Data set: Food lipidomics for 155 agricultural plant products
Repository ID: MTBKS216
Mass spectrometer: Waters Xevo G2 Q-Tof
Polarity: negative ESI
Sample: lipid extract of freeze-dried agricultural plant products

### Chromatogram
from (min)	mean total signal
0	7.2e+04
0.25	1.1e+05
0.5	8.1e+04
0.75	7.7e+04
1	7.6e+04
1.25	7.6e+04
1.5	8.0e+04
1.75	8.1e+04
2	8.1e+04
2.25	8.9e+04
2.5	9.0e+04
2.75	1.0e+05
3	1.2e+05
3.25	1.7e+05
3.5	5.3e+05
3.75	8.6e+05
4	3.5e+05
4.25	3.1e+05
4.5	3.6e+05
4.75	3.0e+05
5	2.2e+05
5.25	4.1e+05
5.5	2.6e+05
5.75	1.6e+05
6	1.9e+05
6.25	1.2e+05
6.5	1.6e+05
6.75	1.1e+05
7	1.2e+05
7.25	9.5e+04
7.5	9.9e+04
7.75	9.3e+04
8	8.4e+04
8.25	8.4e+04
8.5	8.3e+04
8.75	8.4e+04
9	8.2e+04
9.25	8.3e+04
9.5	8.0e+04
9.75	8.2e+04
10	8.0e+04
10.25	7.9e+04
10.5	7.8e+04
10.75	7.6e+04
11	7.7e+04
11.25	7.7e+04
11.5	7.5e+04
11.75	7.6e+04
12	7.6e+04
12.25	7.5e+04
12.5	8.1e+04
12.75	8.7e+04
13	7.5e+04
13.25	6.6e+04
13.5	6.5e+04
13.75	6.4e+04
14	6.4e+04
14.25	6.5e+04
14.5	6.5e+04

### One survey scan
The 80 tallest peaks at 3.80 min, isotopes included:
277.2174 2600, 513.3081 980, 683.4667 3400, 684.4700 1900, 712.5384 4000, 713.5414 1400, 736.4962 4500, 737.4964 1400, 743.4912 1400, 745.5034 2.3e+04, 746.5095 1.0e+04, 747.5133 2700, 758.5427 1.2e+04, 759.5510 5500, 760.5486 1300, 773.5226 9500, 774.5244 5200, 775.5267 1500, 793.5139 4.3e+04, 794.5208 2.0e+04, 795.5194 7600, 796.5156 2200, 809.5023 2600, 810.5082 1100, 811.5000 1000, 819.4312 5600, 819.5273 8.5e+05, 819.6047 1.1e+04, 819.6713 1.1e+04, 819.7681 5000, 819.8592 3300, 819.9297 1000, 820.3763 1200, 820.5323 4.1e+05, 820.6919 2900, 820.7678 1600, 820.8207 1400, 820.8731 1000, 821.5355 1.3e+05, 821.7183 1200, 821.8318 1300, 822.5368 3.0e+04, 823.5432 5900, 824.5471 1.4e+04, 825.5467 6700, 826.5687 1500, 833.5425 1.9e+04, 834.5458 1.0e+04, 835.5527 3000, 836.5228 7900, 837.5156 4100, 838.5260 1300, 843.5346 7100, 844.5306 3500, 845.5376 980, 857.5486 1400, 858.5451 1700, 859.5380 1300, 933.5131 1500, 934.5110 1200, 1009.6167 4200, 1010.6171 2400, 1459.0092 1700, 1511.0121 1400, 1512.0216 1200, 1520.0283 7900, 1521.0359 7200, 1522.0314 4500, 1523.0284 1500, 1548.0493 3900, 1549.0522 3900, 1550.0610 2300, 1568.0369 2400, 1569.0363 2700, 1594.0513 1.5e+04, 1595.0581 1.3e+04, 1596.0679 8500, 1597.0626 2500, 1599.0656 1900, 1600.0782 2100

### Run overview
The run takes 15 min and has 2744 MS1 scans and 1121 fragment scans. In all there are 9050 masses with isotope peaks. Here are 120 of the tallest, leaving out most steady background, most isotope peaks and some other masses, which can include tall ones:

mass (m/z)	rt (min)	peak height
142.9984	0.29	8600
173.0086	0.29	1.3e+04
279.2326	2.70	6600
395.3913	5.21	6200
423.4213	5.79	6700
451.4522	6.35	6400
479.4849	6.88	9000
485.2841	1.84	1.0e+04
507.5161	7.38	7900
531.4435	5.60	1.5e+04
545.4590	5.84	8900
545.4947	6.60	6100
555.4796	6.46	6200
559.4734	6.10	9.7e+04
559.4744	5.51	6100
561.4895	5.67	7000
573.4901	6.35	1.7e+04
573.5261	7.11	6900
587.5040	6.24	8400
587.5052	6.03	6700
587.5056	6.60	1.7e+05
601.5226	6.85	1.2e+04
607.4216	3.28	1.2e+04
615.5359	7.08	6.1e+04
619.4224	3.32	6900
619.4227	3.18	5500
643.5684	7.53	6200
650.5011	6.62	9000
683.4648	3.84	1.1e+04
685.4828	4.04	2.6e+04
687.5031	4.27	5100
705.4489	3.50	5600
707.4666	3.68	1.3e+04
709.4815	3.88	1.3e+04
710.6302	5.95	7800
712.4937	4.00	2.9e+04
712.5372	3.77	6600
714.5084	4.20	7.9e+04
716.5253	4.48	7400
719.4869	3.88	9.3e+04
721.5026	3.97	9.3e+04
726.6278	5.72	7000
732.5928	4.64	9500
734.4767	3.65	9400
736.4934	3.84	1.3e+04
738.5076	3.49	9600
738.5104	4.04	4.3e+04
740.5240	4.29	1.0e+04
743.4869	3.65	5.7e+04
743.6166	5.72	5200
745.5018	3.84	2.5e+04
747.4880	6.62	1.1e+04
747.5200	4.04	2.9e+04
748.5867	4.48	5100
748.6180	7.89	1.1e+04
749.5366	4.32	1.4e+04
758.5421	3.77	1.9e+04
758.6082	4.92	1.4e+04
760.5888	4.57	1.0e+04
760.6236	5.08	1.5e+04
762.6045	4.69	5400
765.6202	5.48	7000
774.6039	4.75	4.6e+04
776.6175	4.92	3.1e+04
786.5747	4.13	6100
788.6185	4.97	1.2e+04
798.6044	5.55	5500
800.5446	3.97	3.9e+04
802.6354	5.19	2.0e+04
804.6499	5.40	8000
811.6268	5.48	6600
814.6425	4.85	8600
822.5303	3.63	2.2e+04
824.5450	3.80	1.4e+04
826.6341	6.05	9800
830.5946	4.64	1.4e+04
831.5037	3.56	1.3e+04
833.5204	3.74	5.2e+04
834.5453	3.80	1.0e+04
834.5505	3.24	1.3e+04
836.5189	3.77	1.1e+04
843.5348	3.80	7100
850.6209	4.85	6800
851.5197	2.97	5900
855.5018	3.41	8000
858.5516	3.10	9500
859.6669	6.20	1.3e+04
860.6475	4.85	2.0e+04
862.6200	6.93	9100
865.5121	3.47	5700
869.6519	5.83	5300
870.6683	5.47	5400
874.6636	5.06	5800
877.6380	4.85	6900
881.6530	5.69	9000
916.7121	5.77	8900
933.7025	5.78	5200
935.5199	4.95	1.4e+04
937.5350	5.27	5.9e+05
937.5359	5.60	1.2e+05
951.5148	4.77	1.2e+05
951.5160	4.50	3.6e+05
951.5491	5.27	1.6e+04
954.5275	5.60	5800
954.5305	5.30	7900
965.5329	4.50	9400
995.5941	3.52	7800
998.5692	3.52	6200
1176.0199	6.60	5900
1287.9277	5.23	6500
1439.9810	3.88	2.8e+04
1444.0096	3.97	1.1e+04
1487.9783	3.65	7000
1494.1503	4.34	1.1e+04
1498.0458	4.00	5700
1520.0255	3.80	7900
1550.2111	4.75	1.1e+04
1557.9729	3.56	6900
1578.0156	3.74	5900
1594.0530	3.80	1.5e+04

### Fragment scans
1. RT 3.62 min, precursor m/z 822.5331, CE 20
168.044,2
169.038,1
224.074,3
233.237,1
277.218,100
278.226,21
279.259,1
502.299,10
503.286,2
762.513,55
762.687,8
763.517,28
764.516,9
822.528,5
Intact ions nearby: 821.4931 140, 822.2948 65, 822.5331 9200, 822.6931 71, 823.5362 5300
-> The fragments point to phosphatidylcholine: PC 18:3_18:3, C44H76NO8P, [M+HCOO]-.
Assigned peaks:
- 277.218: C18H29O2-
- 822.528: precursor

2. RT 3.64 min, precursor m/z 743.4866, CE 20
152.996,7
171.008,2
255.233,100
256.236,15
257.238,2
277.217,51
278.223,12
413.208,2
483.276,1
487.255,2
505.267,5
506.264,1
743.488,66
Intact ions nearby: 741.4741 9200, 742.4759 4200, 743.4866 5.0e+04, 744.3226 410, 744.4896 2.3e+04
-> Lipid: PG 16:0_18:3 (C40H73O10P, [M-H]-).
Assigned peaks:
- 152.996: C3H6O5P-
- 255.233: C16H31O2-
- 277.217: C18H29O2-
- 743.488: precursor

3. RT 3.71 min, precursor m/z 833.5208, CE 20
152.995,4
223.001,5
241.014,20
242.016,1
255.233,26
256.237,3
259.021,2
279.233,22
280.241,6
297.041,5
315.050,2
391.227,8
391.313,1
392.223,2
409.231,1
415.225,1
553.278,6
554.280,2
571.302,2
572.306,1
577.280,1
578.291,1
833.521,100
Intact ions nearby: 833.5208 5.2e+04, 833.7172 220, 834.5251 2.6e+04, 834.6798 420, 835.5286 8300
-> The fragments point to phosphatidylinositol: PI 16:0_18:2, C43H79O13P, [M-H]-.
Assigned peaks:
- 152.995: C3H6O5P-
- 223.001: C6H8O7P-
- 255.233: C16H31O2-
- 259.021: C6H12O9P-
- 279.233: C18H31O2-
- 297.041: C16H9O6-
- 553.278: C25H46O11P-
- 571.302: C29H48O9P-
- 577.280: C27H46O11P-
- 833.521: precursor

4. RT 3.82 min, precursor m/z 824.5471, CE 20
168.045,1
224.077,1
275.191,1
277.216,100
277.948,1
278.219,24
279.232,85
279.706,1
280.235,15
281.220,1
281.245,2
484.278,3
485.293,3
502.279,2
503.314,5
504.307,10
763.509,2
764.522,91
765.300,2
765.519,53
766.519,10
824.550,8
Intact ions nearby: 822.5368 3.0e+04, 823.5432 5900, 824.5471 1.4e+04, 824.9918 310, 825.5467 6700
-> [M+HCOO]- of PC 18:2_18:3, C44H78NO8P (rule-based lipid annotation).
Assigned peaks:
- 277.216: C18H29O2-
- 279.232: C18H31O2-
- 503.314: C26H48O7P-
- 504.307: C25H47NO7P-
- 764.522: C43H75NO8P- (loss of C2H4O2)
- 824.550: precursor

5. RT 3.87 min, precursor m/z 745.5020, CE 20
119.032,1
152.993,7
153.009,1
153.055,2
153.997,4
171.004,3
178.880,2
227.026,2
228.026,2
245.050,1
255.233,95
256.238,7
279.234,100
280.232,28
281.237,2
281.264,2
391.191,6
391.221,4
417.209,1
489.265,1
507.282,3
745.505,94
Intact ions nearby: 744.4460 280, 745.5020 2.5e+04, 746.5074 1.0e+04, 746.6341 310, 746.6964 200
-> Likely formula C40H75O10P ([M-H]-, ion C40H74O10P-). Estimated probability 0.97. Class: Glycerophospholipids.
Assigned peaks:
- 255.233: C16H31O2-
- 279.234: C18H31O2-
- 745.505: precursor

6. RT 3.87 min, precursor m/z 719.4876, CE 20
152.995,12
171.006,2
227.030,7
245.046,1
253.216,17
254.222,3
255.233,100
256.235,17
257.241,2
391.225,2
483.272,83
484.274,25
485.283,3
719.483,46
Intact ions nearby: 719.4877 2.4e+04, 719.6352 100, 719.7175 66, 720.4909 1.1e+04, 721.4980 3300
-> PG 16:0_16:1, C38H73O10P, [M-H]-; phosphatidylglycerol (or its isomer BMP) by its class-specific fragments.
Assigned peaks:
- 152.995: C3H6O5P-
- 253.216: C16H29O2-
- 255.233: C16H31O2-
- 483.272: C22H44O9P-
- 719.483: precursor

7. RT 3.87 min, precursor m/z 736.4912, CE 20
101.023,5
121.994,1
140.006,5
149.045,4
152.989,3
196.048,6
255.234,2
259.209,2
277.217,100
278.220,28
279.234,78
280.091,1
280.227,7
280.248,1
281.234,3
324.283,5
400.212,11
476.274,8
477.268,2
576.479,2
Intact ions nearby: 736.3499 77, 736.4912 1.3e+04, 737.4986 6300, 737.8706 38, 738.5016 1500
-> Lipid PE 36:5 (C41H72NO8P, [M-H]-); chains and positions are not fixed. Estimated probability 0.97.
Assigned peaks:
- 101.023: C4H5O3-
- 277.217: C18H29O2-
- 279.234: C18H31O2-
- 476.274: C23H43NO7P-

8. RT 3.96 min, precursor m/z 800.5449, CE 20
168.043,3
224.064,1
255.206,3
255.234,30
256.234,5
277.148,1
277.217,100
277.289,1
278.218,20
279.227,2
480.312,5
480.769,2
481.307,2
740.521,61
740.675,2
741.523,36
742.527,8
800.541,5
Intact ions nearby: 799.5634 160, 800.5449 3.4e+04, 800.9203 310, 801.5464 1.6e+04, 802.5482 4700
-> Lipid: PC 16:0_18:3 (C42H78NO8P, [M+HCOO]-).
Assigned peaks:
- 255.234: C16H31O2-
- 277.217: C18H29O2-
- 480.312: C23H47NO7P-
- 740.521: C41H75NO8P- (loss of C2H4O2)
- 800.541: precursor

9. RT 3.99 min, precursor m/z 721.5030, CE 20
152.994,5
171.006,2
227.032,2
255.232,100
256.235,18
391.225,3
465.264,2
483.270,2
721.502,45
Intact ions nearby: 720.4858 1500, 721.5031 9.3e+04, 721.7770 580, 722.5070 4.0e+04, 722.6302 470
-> [M-H]- of PG 16:0_16:0, C38H75O10P; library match, given at the level the spectrum supports.
Assigned peaks:
- 171.006: C3H8O6P-
- 227.032: C6H12O7P-
- 255.232: C16H31O2-
- 465.264: C22H42O8P-
- 483.270: C22H44O9P-
- 721.502: precursor

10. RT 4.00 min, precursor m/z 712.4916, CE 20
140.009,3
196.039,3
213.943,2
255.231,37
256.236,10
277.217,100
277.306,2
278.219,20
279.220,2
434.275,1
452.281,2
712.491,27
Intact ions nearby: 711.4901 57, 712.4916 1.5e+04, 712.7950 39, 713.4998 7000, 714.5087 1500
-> [M-H]- of PE 16:0_18:3, C39H72NO8P (rule-based lipid annotation). Double-bond positions are not determined.
Assigned peaks:
- 255.231: C16H31O2-
- 277.217: C18H29O2-
- 712.491: precursor

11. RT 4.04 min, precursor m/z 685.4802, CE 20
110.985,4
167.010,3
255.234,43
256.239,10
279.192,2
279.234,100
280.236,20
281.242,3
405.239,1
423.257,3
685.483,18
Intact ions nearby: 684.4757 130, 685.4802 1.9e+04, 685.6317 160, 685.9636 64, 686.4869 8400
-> Likely formula C38H71O8P ([M-H]-, ion C38H70O8P-). Estimated probability 1.00. Class: Glycerophospholipids.
Assigned peaks:
- 255.234: C16H31O2-
- 279.234: C18H31O2-
- 685.483: precursor
Structure candidates for C38H71O8P [M-H]-, most likely first:
- CCCCCC=CCC=CCCCCCCCC(=O)OCC(COP(=O)(O)OC)OC(=O)CCCCCCCCCCCCCCC (in silico) 0.13
- CCCCCCC=CCCCCCCCC(=O)OCC(COP(=O)(O)OC)OC(=O)CCCCCCCC=CCCCCCCCC 0.11
- CCCCCCCC=CCCCCCCCC(=O)OCC(COP(=O)(O)OC)OC(=O)CCCCCCCC=CCCCCCCC 0.04
- something else 0.72

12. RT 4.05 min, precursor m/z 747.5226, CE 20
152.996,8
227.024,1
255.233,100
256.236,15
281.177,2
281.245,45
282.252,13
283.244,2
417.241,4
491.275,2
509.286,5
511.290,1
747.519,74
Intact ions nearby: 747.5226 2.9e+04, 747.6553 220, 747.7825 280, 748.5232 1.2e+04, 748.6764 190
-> [M-H]- of PG 16:0_18:1, C40H77O10P (rule-based lipid annotation).
Assigned peaks:
- 152.996: C3H6O5P-
- 255.233: C16H31O2-
- 417.241: C21H38O6P-
- 509.286: C24H46O9P-
- 747.519: precursor

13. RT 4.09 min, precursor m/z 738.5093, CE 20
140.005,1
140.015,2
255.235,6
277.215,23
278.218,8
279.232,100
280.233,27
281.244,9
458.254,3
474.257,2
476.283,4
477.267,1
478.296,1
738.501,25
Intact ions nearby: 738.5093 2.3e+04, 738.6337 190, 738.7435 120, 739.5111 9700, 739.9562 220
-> Likely formula C41H74NO8P ([M-H]-, ion C41H73NO8P-). Estimated probability 0.98. Class: Glycerophospholipids.
Assigned peaks:
- 255.235: C16H31O2-
- 277.215: C18H29O2-
- 279.232: C18H31O2-
- 738.501: precursor

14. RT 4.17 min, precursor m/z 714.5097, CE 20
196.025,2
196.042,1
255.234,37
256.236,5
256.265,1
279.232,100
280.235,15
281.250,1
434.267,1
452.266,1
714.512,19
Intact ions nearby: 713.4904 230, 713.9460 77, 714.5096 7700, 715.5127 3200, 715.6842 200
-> Likely formula C39H74NO8P ([M-H]-, ion C39H73NO8P-). Estimated probability 1.00. Class: Glycerophospholipids.
Assigned peaks:
- 255.234: C16H31O2-
- 279.232: C18H31O2-
- 714.512: precursor

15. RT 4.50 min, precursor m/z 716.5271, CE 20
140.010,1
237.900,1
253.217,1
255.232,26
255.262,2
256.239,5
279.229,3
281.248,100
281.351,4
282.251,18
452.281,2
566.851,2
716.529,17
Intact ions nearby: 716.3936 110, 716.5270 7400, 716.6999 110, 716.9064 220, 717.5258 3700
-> PE 16:0_18:1, C39H76NO8P, [M-H]- (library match).
Assigned peaks:
- 253.217: C16H29O2-
- 255.232: C16H31O2-
- 281.248: C18H33O2-
- 452.281: C21H43NO7P-
- 716.529: precursor

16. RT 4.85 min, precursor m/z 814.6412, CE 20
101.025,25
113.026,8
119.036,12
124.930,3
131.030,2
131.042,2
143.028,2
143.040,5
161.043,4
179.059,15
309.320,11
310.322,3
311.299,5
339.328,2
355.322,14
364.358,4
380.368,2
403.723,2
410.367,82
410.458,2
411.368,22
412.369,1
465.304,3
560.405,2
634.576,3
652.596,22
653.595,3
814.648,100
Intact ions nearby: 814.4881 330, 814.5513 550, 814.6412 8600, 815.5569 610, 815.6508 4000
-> Tentatively the lipid HexCer 40:1;O4 (C46H89NO10, [M-H]-). Estimated probability 0.65.
Assigned peaks:
- 101.025: C4H5O3-
- 355.322: C22H43O3-
- 364.358: C24H46NO-
- 410.367: C25H48NO3-
- 465.304: C23H45O9-
- 814.648: precursor

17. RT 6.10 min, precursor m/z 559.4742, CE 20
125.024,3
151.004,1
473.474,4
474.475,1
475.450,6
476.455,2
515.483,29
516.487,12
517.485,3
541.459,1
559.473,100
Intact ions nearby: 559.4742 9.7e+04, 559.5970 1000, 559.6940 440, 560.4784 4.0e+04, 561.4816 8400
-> Likely formula C36H64O4 ([M-H]-, ion C36H63O4-). Estimated probability 0.99. Class: Organooxygen compounds.
Assigned peaks:
- 125.024: C6H5O3-
- 473.474: C33H61O- (loss of C3H2O3)
- 475.450: C32H59O2- (loss of C4H4O2)
- 515.483: C35H63O2- (loss of CO2)
- 559.473: precursor

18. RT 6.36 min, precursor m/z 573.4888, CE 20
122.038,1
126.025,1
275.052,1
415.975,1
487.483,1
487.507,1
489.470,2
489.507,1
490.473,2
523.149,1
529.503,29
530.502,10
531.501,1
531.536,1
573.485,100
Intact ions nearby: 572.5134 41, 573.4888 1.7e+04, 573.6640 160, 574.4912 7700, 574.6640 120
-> Likely formula C37H66O4 ([M-H]-, ion C37H65O4-). Estimated probability 0.96.
Assigned peaks:
- 489.470: C33H61O2- (loss of C4H4O2)
- 529.503: C36H65O2- (loss of CO2)
- 573.485: precursor
Structure candidates for C37H66O4 [M-H]-, most likely first:
- CCCCCCCCCCCCCCCCCCCCCCCCCCCCCCC(=O)c1c(O)cc(O)cc1O (in silico) 0.15
- something else 0.85

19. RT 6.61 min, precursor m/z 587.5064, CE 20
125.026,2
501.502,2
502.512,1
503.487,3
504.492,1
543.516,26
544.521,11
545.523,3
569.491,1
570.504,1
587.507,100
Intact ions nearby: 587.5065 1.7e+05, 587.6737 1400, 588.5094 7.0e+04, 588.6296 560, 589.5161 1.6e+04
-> Likely formula C38H68O4 ([M-H]-, ion C38H67O4-). Estimated probability 0.99. Class: Organooxygen compounds.
Assigned peaks:
- 501.502: C35H65O- (loss of C3H2O3)
- 543.516: C37H67O2- (loss of CO2)
- 587.507: precursor
Structure candidates for C38H68O4 [M-H]-, most likely first:
- CCCCCCCCCCCCCCCCCCCCCCCCCCCCCCCC(=O)c1c(O)cc(O)cc1O (in silico) 0.11
- something else 0.89

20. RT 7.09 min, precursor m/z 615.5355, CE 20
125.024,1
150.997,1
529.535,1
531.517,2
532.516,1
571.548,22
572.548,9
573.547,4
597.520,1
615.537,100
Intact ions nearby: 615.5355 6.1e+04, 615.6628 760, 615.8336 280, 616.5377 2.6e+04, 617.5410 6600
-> Likely formula C40H72O4 ([M-H]-, ion C40H71O4-). Estimated probability 0.91.
Assigned peaks:
- 125.024: C6H5O3-
- 529.535: C37H69O- (loss of C3H2O3)
- 531.517: C36H67O2- (loss of C4H4O2)
- 571.548: C39H71O2- (loss of CO2)
- 615.537: precursor
Structure candidates for C40H72O4 [M-H]-, most likely first:
- CCCCCCCCCCCCCCCCCCCCCCCCCCCCCCCCCC(=O)c1c(O)cc(O)cc1O (in silico) 0.13
- something else 0.87

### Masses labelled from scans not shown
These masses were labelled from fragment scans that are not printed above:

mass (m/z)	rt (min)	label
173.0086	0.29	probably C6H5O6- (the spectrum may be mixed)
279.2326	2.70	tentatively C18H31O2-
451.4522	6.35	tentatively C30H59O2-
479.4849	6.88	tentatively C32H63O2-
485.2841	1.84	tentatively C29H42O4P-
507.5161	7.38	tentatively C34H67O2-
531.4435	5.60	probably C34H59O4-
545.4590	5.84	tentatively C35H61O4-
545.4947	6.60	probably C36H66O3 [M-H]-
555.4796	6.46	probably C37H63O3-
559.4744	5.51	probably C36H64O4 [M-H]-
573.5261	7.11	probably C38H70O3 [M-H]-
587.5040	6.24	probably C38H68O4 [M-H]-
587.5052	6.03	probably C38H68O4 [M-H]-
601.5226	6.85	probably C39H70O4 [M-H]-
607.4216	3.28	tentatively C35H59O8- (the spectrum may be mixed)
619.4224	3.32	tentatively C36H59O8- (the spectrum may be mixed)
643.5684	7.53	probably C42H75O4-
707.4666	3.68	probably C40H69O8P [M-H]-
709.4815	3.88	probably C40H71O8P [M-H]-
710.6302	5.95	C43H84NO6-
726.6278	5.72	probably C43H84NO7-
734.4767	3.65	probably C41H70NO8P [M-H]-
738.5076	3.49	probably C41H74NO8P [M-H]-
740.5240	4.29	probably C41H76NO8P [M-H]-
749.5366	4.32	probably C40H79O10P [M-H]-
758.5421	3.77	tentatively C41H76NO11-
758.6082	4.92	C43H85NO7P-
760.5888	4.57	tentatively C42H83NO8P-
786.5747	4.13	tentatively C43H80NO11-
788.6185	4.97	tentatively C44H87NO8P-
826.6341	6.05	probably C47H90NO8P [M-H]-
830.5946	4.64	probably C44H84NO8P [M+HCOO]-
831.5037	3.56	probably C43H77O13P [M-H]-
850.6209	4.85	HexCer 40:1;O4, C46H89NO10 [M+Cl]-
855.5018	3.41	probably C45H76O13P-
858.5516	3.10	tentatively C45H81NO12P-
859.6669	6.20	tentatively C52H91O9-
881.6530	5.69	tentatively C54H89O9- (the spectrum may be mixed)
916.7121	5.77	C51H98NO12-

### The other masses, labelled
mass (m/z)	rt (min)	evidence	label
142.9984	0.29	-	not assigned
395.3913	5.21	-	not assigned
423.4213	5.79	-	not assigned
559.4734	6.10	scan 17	probably C36H64O4 [M-H]-
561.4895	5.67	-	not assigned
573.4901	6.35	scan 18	probably C37H66O4 [M-H]-
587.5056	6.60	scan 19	probably C38H68O4 [M-H]-
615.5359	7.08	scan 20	probably C40H72O4 [M-H]-
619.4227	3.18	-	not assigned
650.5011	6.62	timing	probably [M+NO3]- of the molecule that gives 587.5056 (C38H68O4)
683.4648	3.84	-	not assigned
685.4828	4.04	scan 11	probably C38H71O8P [M-H]-
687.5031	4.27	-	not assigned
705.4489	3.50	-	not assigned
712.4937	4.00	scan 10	PE 16:0_18:3, C39H72NO8P [M-H]-
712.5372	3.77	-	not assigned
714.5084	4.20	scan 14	probably C39H74NO8P [M-H]-
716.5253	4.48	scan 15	putatively PE 16:0_18:1, C39H76NO8P [M-H]-
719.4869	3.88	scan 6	PG 16:0_16:1 or its isomer BMP, C38H73O10P [M-H]-
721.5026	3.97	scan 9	putatively PG 16:0_16:0 or its isomer BMP, C38H75O10P [M-H]-
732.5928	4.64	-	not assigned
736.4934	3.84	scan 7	PE 36:5, C41H72NO8P [M-H]-
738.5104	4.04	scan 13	probably C41H74NO8P [M-H]-
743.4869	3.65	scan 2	PG 16:0_18:3 or its isomer BMP, C40H73O10P [M-H]-
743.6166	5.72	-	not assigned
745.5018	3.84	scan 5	probably C40H75O10P [M-H]-
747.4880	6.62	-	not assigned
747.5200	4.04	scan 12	PG 16:0_18:1 or its isomer BMP, C40H77O10P [M-H]-
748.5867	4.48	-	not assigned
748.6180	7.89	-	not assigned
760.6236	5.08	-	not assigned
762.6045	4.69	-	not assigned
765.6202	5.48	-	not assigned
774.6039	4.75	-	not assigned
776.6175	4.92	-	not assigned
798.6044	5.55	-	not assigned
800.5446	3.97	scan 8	PC 16:0_18:3, C42H78NO8P [M+HCOO]-
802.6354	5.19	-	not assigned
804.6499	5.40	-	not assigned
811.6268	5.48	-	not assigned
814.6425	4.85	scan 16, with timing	probably [M-H]- of the molecule that gives 850.6209 (HexCer 40:1;O4)
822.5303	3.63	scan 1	PC 18:3_18:3, C44H76NO8P [M+HCOO]-
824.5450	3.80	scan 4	PC 18:2_18:3, C44H78NO8P [M+HCOO]-
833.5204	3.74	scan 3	PI 16:0_18:2, C43H79O13P [M-H]-
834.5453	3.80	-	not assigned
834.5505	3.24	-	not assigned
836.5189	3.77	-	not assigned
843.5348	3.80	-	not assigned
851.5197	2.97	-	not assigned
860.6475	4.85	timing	probably [M+HCOO]- of the molecule that gives 850.6209 (HexCer 40:1;O4)
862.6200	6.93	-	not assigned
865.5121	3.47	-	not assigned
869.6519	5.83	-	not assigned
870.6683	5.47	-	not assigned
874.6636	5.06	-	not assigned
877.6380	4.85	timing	probably [M+NO3]- of the molecule that gives 850.6209 (HexCer 40:1;O4)
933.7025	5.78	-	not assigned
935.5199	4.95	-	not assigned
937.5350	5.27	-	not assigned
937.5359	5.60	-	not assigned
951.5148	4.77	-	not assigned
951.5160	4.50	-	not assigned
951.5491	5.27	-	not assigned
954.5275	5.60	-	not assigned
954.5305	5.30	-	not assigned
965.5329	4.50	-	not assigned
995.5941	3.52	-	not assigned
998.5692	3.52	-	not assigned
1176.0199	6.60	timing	probably [2M-H]- of the molecule that gives 587.5056 (C38H68O4)
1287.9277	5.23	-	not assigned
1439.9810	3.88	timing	probably [2M-H]- of the molecule that gives 719.4869 (PG 16:0_16:1 or its isomer BMP)
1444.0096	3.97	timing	probably [2M-H]- of the molecule that gives 721.5026 (putatively PG 16:0_16:0 or its isomer BMP)
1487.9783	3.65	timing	probably [2M-H]- of the molecule that gives 743.4869 (PG 16:0_18:3 or its isomer BMP)
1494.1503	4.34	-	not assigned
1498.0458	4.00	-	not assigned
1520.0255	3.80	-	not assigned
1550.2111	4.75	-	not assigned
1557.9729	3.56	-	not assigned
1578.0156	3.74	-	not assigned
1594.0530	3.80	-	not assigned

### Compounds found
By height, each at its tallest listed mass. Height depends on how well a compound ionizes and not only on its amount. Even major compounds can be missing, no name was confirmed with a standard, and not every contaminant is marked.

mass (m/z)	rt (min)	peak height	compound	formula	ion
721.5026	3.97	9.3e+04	putatively PG 16:0_16:0 or its isomer BMP	C38H75O10P	[M-H]-
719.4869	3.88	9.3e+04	PG 16:0_16:1 or its isomer BMP	C38H73O10P	[M-H]-
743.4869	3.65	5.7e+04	PG 16:0_18:3 or its isomer BMP	C40H73O10P	[M-H]-
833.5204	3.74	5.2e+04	PI 16:0_18:2	C43H79O13P	[M-H]-
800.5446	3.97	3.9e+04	PC 16:0_18:3	C42H78NO8P	[M+HCOO]-
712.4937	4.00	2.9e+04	PE 16:0_18:3	C39H72NO8P	[M-H]-
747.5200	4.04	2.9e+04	PG 16:0_18:1 or its isomer BMP	C40H77O10P	[M-H]-
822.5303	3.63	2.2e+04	PC 18:3_18:3	C44H76NO8P	[M+HCOO]-
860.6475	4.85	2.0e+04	HexCer 40:1;O4	C46H89NO10	probably [M+HCOO]-
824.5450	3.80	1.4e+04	PC 18:2_18:3	C44H78NO8P	[M+HCOO]-
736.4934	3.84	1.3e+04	PE 36:5	C41H72NO8P	[M-H]-
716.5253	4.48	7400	putatively PE 16:0_18:1	C39H76NO8P	[M-H]-